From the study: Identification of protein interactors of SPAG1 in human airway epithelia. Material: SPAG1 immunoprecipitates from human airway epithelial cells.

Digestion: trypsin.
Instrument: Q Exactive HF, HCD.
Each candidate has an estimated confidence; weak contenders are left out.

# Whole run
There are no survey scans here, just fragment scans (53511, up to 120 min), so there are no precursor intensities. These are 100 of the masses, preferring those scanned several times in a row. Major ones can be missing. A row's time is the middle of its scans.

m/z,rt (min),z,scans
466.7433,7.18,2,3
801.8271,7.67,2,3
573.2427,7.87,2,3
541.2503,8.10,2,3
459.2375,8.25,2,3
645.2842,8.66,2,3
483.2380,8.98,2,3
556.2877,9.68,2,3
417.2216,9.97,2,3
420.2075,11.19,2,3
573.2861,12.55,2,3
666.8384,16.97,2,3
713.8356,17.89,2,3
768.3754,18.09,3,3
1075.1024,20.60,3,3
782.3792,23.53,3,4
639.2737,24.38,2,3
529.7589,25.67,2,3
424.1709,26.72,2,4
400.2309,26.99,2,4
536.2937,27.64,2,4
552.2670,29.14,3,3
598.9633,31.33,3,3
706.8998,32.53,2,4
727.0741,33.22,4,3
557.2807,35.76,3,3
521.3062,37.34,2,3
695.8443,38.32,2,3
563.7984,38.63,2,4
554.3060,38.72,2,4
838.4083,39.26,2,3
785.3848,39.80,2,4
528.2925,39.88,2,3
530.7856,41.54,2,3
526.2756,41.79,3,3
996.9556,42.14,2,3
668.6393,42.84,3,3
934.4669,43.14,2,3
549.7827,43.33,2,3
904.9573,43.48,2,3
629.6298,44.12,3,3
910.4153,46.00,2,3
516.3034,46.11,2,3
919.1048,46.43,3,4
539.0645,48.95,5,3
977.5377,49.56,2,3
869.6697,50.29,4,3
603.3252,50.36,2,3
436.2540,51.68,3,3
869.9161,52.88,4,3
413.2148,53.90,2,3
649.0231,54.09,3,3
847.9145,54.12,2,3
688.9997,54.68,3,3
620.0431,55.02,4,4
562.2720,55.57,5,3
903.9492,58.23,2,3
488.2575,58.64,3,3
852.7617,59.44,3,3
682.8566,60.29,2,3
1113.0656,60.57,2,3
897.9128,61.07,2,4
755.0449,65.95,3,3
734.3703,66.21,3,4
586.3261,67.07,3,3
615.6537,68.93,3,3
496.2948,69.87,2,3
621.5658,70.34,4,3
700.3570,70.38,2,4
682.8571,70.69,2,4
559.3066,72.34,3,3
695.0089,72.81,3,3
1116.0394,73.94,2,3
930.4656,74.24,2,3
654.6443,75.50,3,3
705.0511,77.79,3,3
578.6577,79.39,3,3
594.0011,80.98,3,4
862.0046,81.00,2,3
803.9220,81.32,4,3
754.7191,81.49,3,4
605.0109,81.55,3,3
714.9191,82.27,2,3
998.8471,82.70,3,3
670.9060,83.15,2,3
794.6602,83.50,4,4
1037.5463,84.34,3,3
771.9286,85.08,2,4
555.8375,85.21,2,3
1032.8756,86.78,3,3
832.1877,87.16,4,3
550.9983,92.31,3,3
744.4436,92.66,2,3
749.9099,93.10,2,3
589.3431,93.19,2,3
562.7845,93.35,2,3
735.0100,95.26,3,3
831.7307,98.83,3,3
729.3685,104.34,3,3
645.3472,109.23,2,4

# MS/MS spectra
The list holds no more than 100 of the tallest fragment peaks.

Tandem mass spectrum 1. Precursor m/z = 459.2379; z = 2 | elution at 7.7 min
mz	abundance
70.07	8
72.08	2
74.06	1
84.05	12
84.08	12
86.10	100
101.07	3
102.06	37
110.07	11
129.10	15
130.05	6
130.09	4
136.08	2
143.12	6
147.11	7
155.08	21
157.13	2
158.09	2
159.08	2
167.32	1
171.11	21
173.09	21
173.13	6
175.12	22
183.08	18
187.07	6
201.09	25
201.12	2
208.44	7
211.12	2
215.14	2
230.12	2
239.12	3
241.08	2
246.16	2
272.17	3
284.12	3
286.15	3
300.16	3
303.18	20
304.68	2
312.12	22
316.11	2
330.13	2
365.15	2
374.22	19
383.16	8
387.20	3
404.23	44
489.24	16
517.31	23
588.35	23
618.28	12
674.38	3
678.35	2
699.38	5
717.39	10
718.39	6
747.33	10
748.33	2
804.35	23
Peak labels: y1 +R = 175.12, y2 +Q = 303.18, y3 +T = 404.23, y4 +L = 517.31, y5 +A = 588.35, y6 +E = 717.39, b2 +EA = 201.09, b3 +E = 330.13, y1-NH3 = 158.09, y2-NH3 = 286.15, y3-NH3 = 387.20, y6-H2O = 699.38, b2-H2O = 183.08, b3-H2O = 312.12, b4-H2O = 383.16, a1 = 102.06, a2 = 173.09, LT internal = 215.14, immonium T = 74.06, immonium E-H2O = 84.05, immonium L/I = 86.10, immonium Q = 101.07
Call: EAEALTQR (0.99)
Probably mixed in: LGEEDAGAR (2+), giving b2 = 171.11, y2 = 246.16, b3 = 300.16, y4 = 374.22, y5 = 489.24, y6 = 618.28, y7 = 747.33, y8 = 804.35

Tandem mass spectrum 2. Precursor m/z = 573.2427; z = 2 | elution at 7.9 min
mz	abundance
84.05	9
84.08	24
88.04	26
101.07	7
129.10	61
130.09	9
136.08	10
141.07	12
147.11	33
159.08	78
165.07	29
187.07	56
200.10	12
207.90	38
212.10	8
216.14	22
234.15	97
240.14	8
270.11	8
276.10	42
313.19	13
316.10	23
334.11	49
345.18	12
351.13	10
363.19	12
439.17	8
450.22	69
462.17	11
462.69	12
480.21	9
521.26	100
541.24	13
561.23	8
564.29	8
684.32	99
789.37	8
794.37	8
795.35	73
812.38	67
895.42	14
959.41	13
Peak labels: y1 +K = 147.11, y2 +S = 234.15, y3 +E = 363.19, y4 +S = 450.22, y5 +A = 521.26, y6 +Y = 684.32, y7 +Q = 812.38, y8 +M(ox) = 959.41, y8^2 = 480.21, b2 +DA = 187.07, b3 +M(ox) = 334.11, b4 +Q = 462.17, y1-H2O = 129.10, y1-NH3 = 130.09, y2-H2O = 216.14, y3-H2O = 345.18, y7-H2O = 794.37, y7-NH3 = 795.35, y8-CH4SO = 895.42, b3-CH4SO = 270.11, b3-H2O = 316.10, b5-CH4SO = 561.23, a1 = 88.04, a2 = 159.08, parent-CH4SO^2 = 541.24, M(ox)Q internal = 276.10, M(ox)QY internal = 439.17, immonium E-H2O = 84.05, immonium K-NH3 = 84.08, immonium Q = 101.07, immonium Y = 136.08
Call: DAM(ox)QYASESK (0.99)

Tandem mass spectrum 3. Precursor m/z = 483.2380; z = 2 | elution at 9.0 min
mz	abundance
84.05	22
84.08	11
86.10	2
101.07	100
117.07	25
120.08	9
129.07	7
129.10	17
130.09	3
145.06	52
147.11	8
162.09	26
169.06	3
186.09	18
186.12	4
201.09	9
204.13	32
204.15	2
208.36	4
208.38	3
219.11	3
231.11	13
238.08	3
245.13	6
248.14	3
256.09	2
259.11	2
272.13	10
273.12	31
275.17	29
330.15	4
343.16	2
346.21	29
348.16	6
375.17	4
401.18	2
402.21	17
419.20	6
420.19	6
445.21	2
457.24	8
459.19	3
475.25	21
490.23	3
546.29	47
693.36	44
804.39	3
Peak labels: y1 +K = 147.11, y2 +G = 204.13, y3 +A = 275.17, y4 +A = 346.21, y5 +E = 475.25, y6 +A = 546.29, y7 +F = 693.36, b2 +SG = 145.06, b3 +Q = 273.12, b4 +F = 420.19, y1-H2O = 129.10, y1-NH3 = 130.09, y2-H2O = 186.12, y5-H2O = 457.24, y8-NH3 = 804.39, y8-H2O^2 = 402.21, b3-NH3 = 256.09, a2 = 117.07, a3 = 245.13, AG internal = 129.07, GQ internal = 186.09, AE internal = 201.09, FA internal = 219.11, AEA internal = 272.13, FAE-H2O internal = 330.15, AEAA internal = 343.16, FAE internal = 348.16, FAEA internal = 419.20, immonium E-H2O = 84.05, immonium K-NH3 = 84.08, immonium Q = 101.07, immonium F = 120.08
Call: SGQFAEAAGK (0.99)

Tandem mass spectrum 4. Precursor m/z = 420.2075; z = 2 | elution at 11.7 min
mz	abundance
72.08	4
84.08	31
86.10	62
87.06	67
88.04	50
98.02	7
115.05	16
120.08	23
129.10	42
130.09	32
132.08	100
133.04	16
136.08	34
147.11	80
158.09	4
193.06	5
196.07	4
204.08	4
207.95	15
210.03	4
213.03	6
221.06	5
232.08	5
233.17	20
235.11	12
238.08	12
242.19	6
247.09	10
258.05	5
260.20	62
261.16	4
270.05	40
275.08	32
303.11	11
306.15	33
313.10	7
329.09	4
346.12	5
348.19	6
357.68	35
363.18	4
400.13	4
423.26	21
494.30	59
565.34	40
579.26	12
Peak labels: y1 +K = 147.11, y2 +L = 260.20, y3 +Y = 423.26, y4 +A = 494.30, y5 +A = 565.34, y6^2 +C(cam) = 363.18, b2 +NC(cam) = 275.08, b3 +A = 346.12, y1-H2O = 129.10, y1-NH3 = 130.09, y2-H2O = 242.19, b2-NH3 = 258.05, b3-NH3 = 329.09, b4-NH3 = 400.13, a1 = 87.06, a2 = 247.09, C(cam)A-CO internal = 204.08, C(cam)A internal = 232.08, AY internal = 235.11, C(cam)AA internal = 303.11, AAY internal = 306.15, AYL internal = 348.19, immonium K-NH3 = 84.08, immonium L/I = 86.10, immonium C(cam) = 133.04, immonium Y = 136.08
Call: NC(cam)AAYLK (0.99)

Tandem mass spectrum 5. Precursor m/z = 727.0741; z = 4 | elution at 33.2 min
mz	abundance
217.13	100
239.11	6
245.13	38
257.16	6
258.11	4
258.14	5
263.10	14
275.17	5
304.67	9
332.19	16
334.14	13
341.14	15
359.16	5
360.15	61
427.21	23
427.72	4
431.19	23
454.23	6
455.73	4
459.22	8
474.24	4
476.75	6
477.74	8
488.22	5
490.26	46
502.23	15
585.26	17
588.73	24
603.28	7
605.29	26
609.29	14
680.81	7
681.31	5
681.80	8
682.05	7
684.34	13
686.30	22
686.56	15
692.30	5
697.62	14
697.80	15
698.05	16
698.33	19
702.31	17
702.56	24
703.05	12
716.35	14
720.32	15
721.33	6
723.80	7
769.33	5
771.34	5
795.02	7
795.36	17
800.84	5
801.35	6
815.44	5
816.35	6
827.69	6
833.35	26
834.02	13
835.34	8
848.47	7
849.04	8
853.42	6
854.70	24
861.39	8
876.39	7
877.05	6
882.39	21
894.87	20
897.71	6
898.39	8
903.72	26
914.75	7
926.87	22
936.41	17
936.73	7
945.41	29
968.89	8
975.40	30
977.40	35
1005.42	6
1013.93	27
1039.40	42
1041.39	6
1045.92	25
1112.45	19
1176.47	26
Peak labels: y2 +QK = 275.17, y3 +G = 332.19, y5 +GT = 490.26, y6 +D = 605.29, y7 +D = 720.32, y8 +D = 835.34, y10 +GM(ox) = 1039.40, y11 +H = 1176.47, y11^2 = 588.73, y14^2 +AAQ = 723.80, y18^2 = 926.87, y19^2 +T = 977.40, y20^2 +H = 1045.92, y20^3 = 697.62, y24^3 = 816.35, y25^3 +D = 854.70, y26^3 +F = 903.72, b4 = 459.22, b8 = 815.44, b9^2 +H = 476.75, y2-H2O = 257.16, y2-NH3 = 258.14, y7-H2O = 702.31, y10-CH4SO = 975.40, y11-CH4SO = 1112.45, y18-CH4SO^2 = 894.87, y19-CH4SO^2 = 945.41, y19-NH3^2 = 968.89, y20-CH4SO^2 = 1013.93, b7-H2O = 684.34, b14-H2O^2 = 721.33, DAA internal = 258.11, FDA internal = 334.14, DAAT internal = 359.16, PFD internal = 360.15, PFDA internal = 431.19, PFDAA internal = 502.23
Call: VPFDAATLHTSTAM(ox)AAQHGM(ox)DDDGTGQK (0.99)

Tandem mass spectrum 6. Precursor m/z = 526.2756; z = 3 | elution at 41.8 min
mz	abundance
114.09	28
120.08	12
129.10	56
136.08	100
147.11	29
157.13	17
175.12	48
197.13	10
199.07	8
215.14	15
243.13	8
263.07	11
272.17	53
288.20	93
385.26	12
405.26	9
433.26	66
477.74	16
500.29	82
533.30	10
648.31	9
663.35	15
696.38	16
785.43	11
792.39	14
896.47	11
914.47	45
Peak labels: y1 +R = 175.12, y2 +L = 288.20, y4 +PD = 500.29, y5 +Y = 663.35, y6 +E = 792.39, b3 +RLY = 433.26, b7 = 785.43, b8 +E = 914.47, b6-H2O = 696.38, b8-H2O = 896.47, a3 = 405.26, immonium Y = 136.08
Call: RLYPPSAEYPDLR (0.99)

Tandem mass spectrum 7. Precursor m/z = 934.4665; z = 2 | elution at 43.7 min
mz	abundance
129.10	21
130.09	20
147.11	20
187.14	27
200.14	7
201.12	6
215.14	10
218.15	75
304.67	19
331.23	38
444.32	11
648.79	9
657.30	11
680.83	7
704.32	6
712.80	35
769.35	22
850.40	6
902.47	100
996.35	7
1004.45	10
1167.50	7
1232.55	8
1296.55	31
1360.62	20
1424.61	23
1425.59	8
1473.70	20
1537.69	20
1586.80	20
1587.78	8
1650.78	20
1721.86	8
Peak labels: y1 +K = 147.11, y2 +A = 218.15, y3 +I = 331.23, y4 +L = 444.32, b2 +TL = 215.14, b8 = 1004.45, b9 +Y = 1167.50, b10 +E = 1296.55, b11 +Q = 1424.61, b12 +L = 1537.69, b12^2 = 769.35, b13 +I = 1650.78, y1-H2O = 129.10, y1-NH3 = 130.09, y2-H2O = 200.14, y2-NH3 = 201.12, b10-CH4SO = 1232.55, b12-CH4SO = 1473.70, a2 = 187.14, parent-CH4SO^2 = 902.47
Call: TLNDM(ox)RQEYEQLIAK (0.99)

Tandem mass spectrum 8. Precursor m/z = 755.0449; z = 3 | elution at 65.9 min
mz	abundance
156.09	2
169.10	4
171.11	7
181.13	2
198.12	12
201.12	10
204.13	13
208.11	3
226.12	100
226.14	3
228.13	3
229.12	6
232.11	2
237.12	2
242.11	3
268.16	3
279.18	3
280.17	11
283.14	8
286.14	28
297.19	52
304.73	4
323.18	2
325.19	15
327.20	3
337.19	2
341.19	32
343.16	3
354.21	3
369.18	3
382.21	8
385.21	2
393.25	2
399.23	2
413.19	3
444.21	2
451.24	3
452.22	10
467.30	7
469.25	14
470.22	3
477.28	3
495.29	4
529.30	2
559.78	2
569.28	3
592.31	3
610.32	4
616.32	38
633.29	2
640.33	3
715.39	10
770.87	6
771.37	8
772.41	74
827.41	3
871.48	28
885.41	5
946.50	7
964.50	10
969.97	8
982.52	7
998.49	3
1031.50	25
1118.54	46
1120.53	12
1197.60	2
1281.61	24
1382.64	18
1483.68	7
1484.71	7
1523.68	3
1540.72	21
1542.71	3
Peak labels: y2 +GK = 204.13, y3 +H = 341.19, y4 +Q = 469.25, y5 +F = 616.32, y6 +V = 715.39, y7 +G = 772.41, y8 +V = 871.48, y9 +C(cam) = 1031.50, y10 +S = 1118.54, y10^2 = 559.78, y11 +Y = 1281.61, y12 +T = 1382.64, y13 +T = 1483.68, y14 +G = 1540.72, y14^2 = 770.87, y15^2 +L = 827.41, y18^2 +GID = 969.97, b3 +GPA = 226.12, b4 +V = 325.19, b5 +G = 382.21, b6 +I = 495.29, b7 +D = 610.32, b11 = 982.52, y4-NH3 = 452.22, y14-NH3 = 1523.68, b3-H2O = 208.11, b6-H2O = 477.28, b7-H2O = 592.31, b11-H2O = 964.50, a3 = 198.12, a4 = 297.19, a5 = 354.21, a6 = 467.30, PA internal = 169.10, AV internal = 171.11, ID-CO internal = 201.12, AVG internal = 228.13, ID internal = 229.12, PAV internal = 268.16, GID internal = 286.14, VGID internal = 385.21, GIDL internal = 399.23, FQH internal = 413.19, y14^2 M+1 = 771.37
Call: GPAVGIDLGTTYSC(cam)VGVFQHGK (0.99)

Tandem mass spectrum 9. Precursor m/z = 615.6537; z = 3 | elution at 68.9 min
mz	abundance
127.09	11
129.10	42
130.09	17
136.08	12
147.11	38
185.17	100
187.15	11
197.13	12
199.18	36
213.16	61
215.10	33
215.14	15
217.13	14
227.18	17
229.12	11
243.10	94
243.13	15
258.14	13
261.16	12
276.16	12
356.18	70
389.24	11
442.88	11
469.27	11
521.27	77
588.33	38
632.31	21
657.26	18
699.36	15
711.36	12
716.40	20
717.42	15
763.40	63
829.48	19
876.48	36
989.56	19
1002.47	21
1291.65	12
Peak labels: y1 +K = 147.11, y2 +E = 276.16, y3 +L = 389.24, y5 +AQ = 588.33, y6 +Q = 716.40, y7 +L = 829.48, b2 +LV = 213.16, y1-H2O = 129.10, y1-NH3 = 130.09, y2-H2O = 258.14, y6-NH3 = 699.36, a2 = 185.17, PPGM(ox)EE internal = 657.26
Call: LVFPPGM(ox)EELQAQLEK (0.90)

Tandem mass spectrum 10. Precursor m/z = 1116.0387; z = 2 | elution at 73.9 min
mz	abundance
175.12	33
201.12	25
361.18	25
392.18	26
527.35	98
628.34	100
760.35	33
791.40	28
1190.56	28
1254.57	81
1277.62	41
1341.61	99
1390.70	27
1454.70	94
Peak labels: y1 +R = 175.12, y3 +AD = 361.18, y6 +PGI = 628.34, y7 +Y = 791.40, y12 = 1254.57, y13 +S = 1341.61, y14 +L = 1454.70, b3 +DLY = 392.18, y14-CH4SO = 1390.70, b7-NH3 = 760.35, a2 = 201.12
Call: DLYANTVLSGGTTM(ox)YPGIADR (0.90)

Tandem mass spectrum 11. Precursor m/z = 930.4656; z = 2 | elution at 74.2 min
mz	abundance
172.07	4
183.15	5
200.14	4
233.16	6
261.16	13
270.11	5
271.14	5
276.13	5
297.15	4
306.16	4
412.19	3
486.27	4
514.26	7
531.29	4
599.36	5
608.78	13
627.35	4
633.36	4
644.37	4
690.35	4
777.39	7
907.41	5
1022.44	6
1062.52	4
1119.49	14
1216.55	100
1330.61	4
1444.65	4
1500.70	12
Peak labels: y2 +MR = 306.16, y7 = 907.41, y8 +D = 1022.44, y9 +P = 1119.49, y10 +P = 1216.55, y10^2 = 608.78, y13 +GNL = 1500.70, b2 +LF = 261.16, b5 +VGN = 531.29, b6 +L = 644.37, b5-NH3 = 514.26, b6-NH3 = 627.35, a2 = 233.16, GN internal = 172.07, VGN internal = 271.14
Call: LFVGNLPPDITEEEMR (0.99)

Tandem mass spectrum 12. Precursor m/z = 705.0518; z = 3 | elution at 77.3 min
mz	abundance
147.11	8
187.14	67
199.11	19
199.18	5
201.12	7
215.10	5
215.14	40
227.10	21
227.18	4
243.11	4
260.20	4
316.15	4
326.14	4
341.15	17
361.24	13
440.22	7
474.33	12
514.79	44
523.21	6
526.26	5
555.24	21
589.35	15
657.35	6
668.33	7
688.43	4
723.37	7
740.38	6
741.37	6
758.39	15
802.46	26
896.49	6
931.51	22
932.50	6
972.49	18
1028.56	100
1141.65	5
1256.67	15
Peak labels: y1 +K = 147.11, y2 +L = 260.20, y3 +T = 361.24, y4 +I = 474.33, y5 +D = 589.35, y6 +V = 688.43, y7 +N = 802.46, y8 +E = 931.51, y9 +P = 1028.56, y9^2 = 514.79, y10 +I = 1141.65, y11 +D = 1256.67, b2 +TI = 215.14, b6 = 657.35, b9 +TVD = 972.49, b7-NH3 = 741.37, a2 = 187.14, PE-CO internal = 199.11, IL-CO internal = 199.18, LS internal = 201.12, VD internal = 215.10, PE internal = 227.10, IL internal = 227.18, NQ internal = 243.11, TVD internal = 316.15, PEN internal = 341.15, PENV internal = 440.22, PENVDI internal = 668.33
Call: TILSNQTVDIPENVDITLK (0.99)

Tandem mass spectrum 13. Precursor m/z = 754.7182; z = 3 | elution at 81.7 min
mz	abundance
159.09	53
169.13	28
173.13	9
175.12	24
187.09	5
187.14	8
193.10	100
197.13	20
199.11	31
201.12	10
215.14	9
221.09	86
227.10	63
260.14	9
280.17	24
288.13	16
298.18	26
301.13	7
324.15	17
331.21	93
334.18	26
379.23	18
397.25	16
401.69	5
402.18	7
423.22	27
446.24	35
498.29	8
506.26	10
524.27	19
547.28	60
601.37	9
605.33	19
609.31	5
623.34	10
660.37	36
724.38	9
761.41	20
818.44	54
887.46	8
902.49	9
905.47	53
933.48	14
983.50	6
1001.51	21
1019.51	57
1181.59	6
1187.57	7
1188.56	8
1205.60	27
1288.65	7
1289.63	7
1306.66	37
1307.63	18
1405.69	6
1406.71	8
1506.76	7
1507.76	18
Peak labels: y1 +R = 175.12, y3 +GV = 331.21, y4 +N(deam) = 446.24, y5 +T = 547.28, y6 +L = 660.37, y7 +T = 761.41, y8 +G = 818.44, y9 +S = 905.47, y10 +N = 1019.51, y11 +W = 1205.60, y13 +VT = 1405.69, y14 +T = 1506.76, b2 +GY = 221.09, b3 +L = 334.18, y9-H2O = 887.46, y10-H2O = 1001.51, y11-H2O = 1187.57, y11-NH3 = 1188.56, y12-NH3 = 1289.63, a2 = 193.10, PV-CO internal = 169.13, VT-CO internal = 173.13, TL-CO internal = 187.14, PV internal = 197.13, PE-CO internal = 199.11, VT internal = 201.12, TL internal = 215.14, PE internal = 227.10, TW-CO internal = 260.14, PVT-H2O internal = 280.17, TW internal = 288.13, PVT internal = 298.18, WN internal = 301.13, PEP internal = 324.15, PVTV internal = 397.25, TWN internal = 402.18, PEPV internal = 423.22, PVTVT internal = 498.29, PEPVT internal = 524.27, PEPVTV internal = 623.34, immonium W = 159.09
Call: GYLPEPVTVTWNSGTLTN(deam)GVR (0.99)

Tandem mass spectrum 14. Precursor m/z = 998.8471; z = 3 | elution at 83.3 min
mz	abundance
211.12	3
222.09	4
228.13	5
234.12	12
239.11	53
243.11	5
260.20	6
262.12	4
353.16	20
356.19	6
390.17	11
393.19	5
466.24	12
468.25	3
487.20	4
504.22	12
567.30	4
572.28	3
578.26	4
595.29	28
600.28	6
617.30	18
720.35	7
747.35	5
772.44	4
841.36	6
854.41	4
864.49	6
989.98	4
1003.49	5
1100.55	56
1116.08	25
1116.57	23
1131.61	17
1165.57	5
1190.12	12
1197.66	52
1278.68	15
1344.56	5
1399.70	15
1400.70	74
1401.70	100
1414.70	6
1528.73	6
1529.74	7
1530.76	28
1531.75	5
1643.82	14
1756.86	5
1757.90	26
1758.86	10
Peak labels: y2 +LK = 260.20, y6 = 720.35, y9 +PSV = 1003.49, y10 +P = 1100.55, y13 +SNI = 1414.70, y21^2 = 1116.08, b2 +NF = 262.12, b3 +Q = 390.17, b4 +N = 504.22, b5 +I = 617.30, b10 = 1116.57, b4-NH3 = 487.20, b5-NH3 = 600.28, b6-NH3 = 747.35, a2 = 234.12, QNI internal = 356.19, PPSVS internal = 468.25
Call: NFQNIFPPSATLHLSNIPPSVSEEDLK (0.90)
Probably mixed in: THNLEPYFESFINNLR (2+), giving b2 = 239.11, b3 = 353.16, b4 = 466.24, b5 = 595.29, y11 = 1399.70

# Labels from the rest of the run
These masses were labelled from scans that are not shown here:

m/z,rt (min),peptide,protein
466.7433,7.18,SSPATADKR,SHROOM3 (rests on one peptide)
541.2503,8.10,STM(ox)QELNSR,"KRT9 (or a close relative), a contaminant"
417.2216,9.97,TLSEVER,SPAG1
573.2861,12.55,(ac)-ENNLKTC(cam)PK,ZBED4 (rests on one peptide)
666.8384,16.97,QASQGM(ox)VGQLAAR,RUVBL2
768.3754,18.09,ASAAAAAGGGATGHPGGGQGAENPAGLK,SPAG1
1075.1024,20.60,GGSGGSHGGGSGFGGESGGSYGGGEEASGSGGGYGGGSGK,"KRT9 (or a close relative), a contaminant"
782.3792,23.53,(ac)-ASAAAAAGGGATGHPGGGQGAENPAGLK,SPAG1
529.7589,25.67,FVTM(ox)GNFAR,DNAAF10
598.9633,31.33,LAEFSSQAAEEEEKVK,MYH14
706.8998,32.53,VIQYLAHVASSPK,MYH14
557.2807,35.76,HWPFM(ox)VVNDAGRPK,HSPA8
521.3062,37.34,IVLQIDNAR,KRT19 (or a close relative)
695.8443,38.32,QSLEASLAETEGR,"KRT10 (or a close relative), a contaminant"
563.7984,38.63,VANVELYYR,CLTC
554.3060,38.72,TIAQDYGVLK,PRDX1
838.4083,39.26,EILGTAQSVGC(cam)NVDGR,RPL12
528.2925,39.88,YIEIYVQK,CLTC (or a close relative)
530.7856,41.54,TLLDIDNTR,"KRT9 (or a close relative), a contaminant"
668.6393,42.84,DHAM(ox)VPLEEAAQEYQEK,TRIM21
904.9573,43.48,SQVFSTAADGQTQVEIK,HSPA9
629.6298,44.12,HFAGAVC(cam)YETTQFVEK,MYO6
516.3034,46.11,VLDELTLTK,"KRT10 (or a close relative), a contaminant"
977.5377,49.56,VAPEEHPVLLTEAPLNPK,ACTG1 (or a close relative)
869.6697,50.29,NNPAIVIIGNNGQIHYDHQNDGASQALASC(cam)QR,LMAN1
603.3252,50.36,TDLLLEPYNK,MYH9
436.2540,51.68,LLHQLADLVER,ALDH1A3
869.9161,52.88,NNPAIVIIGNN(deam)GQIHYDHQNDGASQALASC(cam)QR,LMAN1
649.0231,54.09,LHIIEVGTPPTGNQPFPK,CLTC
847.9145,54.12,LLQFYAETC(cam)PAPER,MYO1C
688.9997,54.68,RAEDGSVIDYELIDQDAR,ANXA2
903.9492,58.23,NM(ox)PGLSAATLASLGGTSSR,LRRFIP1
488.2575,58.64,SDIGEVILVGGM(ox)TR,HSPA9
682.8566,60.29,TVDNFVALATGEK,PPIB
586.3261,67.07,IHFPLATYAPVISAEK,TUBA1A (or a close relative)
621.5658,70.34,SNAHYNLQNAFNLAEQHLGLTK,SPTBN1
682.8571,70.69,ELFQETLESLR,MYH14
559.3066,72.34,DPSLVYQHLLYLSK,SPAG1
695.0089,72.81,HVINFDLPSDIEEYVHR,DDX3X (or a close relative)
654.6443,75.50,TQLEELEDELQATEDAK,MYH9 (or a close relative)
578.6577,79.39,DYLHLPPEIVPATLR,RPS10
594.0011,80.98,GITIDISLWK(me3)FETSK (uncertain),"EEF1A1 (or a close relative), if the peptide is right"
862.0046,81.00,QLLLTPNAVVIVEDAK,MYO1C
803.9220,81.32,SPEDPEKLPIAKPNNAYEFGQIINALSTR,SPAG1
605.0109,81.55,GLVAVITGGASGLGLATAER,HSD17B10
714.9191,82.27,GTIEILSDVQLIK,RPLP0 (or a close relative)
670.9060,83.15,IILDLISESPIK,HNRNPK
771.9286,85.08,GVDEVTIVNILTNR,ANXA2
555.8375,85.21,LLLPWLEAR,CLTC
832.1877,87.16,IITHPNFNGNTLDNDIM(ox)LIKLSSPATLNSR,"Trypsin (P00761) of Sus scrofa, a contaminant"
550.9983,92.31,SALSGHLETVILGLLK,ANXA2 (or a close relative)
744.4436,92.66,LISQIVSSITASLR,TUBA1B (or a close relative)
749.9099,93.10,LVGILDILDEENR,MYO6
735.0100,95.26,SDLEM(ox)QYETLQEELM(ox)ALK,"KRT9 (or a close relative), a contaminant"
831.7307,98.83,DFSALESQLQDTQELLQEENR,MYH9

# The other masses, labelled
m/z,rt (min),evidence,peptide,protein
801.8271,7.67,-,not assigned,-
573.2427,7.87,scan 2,DAM(ox)QYASESK,CLTC
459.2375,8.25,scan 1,EAEALTQR,MYH14
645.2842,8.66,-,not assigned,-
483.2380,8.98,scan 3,SGQFAEAAGK,SPAG1
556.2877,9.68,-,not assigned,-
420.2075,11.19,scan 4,NC(cam)AAYLK,MYH9 (or a close relative)
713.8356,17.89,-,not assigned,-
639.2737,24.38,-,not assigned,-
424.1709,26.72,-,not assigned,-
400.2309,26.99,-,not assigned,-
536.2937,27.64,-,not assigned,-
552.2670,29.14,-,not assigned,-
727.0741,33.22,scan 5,VPFDAATLHTSTAM(ox)AAQHGM(ox)DDDGTGQK,GSN
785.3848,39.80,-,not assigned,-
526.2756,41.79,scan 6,RLYPPSAEYPDLR,CKMT1A
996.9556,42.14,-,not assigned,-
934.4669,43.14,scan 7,TLNDM(ox)RQEYEQLIAK,"KRT9 (or a close relative), a contaminant"
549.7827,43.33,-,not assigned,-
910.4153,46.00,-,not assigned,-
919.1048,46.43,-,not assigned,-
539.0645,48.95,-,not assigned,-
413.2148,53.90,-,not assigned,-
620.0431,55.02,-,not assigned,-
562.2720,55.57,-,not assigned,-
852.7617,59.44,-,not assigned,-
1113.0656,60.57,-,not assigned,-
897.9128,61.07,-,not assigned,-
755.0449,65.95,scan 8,GPAVGIDLGTTYSC(cam)VGVFQHGK,HSPA8
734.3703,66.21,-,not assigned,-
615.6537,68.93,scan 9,LVFPPGM(ox)EELQAQLEK,ALOX15
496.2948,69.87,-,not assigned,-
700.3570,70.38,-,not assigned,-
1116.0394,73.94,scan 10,DLYANTVLSGGTTM(ox)YPGIADR,ACTG1 (or a close relative)
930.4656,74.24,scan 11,LFVGNLPPDITEEEMR,NONO
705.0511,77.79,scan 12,TILSNQTVDIPENVDITLK,RPL9
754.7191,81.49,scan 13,GYLPEPVTVTWNSGTLTN(deam)GVR,-
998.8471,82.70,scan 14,NFQNIFPPSATLHLSNIPPSVSEEDLK,PTBP1
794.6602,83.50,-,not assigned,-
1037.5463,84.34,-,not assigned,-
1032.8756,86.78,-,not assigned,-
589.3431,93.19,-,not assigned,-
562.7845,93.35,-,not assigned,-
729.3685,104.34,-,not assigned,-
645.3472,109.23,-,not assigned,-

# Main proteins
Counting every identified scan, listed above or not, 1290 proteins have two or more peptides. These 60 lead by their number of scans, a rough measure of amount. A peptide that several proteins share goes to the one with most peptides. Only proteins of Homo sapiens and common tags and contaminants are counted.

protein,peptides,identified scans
"Myosin-9 (MYH9, P35579)",178,602
"Myosin-14 (MYH14, Q7Z406)",133,370
"Clathrin heavy chain 1 (CLTC, Q00610)",105,277
"Actin, cytoplasmic 2 (ACTG1, P63261)",38,255
"Trypsin (P00761, Sus scrofa), a common contaminant",25,240
"Sperm-associated antigen 1 (SPAG1, Q07617)",83,236
"Keratin, type II cytoskeletal 1 (KRT1, P04264), a common contaminant",48,180
"Unconventional myosin-VI (MYO6, Q9UM54)",84,171
"Unconventional myosin-Id (MYO1D, O94832)",67,134
"Keratin, type II cytoskeletal 2 epidermal (KRT2, P35908), a common contaminant",54,126
"Keratin, type I cytoskeletal 10 (KRT10, P13645), a common contaminant",38,126
"Protein kintoun (DNAAF2, Q9NVR5)",58,122
"Spectrin alpha chain, non-erythrocytic 1 (SPTAN1, Q13813)",99,115
"Myosin-10 (MYH10, P35580)",77,112
"Keratin, type I cytoskeletal 9 (KRT9, P35527), a common contaminant",36,111
"Heat shock cognate 71 kDa protein (HSPA8, P11142)",39,108
"Neuroblast differentiation-associated protein AHNAK (AHNAK, Q09666)",86,98
"Protein ERGIC-53 (LMAN1, P49257)",27,95
"Unconventional myosin-Vb (MYO5B, Q9ULV0)",63,92
"E3 ubiquitin-protein ligase TRIM21 (TRIM21, P19474)",31,92
"RuvB-like 2 (RUVBL2, Q9Y230)",35,91
"Spectrin beta chain, non-erythrocytic 1 (SPTBN1, Q01082)",72,90
"Polyunsaturated fatty acid lipoxygenase ALOX15 (ALOX15, P16050)",32,78
"Heat shock 70 kDa protein 1A (HSPA1A, P0DMV8)",29,75
"RuvB-like 1 (RUVBL1, Q9Y265)",25,74
"Tubulin beta-4B chain (TUBB4B, P68371)",27,69
"Stress-70 protein, mitochondrial (HSPA9, P38646)",26,68
"AP-2 complex subunit beta (AP2B1, P63010)",42,67
"Unconventional myosin-Ic (MYO1C, O00159)",40,66
"Keratin, type I cytoskeletal 19 (KRT19, P08727)",32,66
"Plectin (PLEC, Q15149)",60,64
"Gelsolin (GSN, P06396)",32,64
"Epiplakin (EPPK1, P58107)",46,61
"Annexin A2 (ANXA2, P07355)",30,60
"IgGFc-binding protein (FCGBP, Q9Y6R7)",46,58
"Deoxynucleoside triphosphate triphosphohydrolase SAMHD1 (SAMHD1, Q9Y3Z3)",32,57
"Endoplasmic reticulum chaperone BiP (HSPA5, P11021)",31,56
"Elongation factor 1-alpha 1 (EEF1A1, P68104) (or a close relative)",23,56
"Tubulin alpha-1A chain (TUBA1A, Q71U36) (or a close relative)",21,55
"Heat shock protein HSP 90-beta (HSP90AB1, P08238)",32,52
"Keratin, type II cytoskeletal 5 (KRT5, P13647), a common contaminant",32,50
"Unconventional myosin-Ib (MYO1B, O43795)",38,49
"LIM domain only protein 7 (LMO7, Q8WWI1)",34,47
"AP-2 complex subunit alpha-1 (AP2A1, O95782)",33,47
"Dynein axonemal heavy chain 6 (DNAH6, Q9C0G6)",39,41
"Clathrin interactor 1 (CLINT1, Q14677)",20,41
"PIH1 domain-containing protein 2 (PIH1D2, Q8WWB5)",16,41
"Protein arginine N-methyltransferase 5 (PRMT5, O14744)",27,40
"Elongation factor Tu, mitochondrial (TUFM, P49411)",24,40
"Keratin, type I cytoskeletal 14 (KRT14, P02533), a common contaminant",21,40
"Complement C3 (C3, P01024)",36,39
"Ezrin (EZR, P15311)",27,39
"Ras GTPase-activating-like protein IQGAP1 (IQGAP1, P46940)",35,38
"Heat shock protein 105 kDa (HSPH1, Q92598)",30,38
"Tripartite motif-containing protein 29 (TRIM29, Q14134)",29,38
"ATP synthase F(1) complex subunit alpha, mitochondrial (ATP5F1A, P25705)",21,38
"Unconventional myosin-Vc (MYO5C, Q9NQX4)",34,37
"Major vault protein (MVP, Q14764)",26,36
"Aldehyde dehydrogenase 1A1 (ALDH1A1, P00352)",23,36
"Non-POU domain-containing octamer-binding protein (NONO, Q15233)",16,36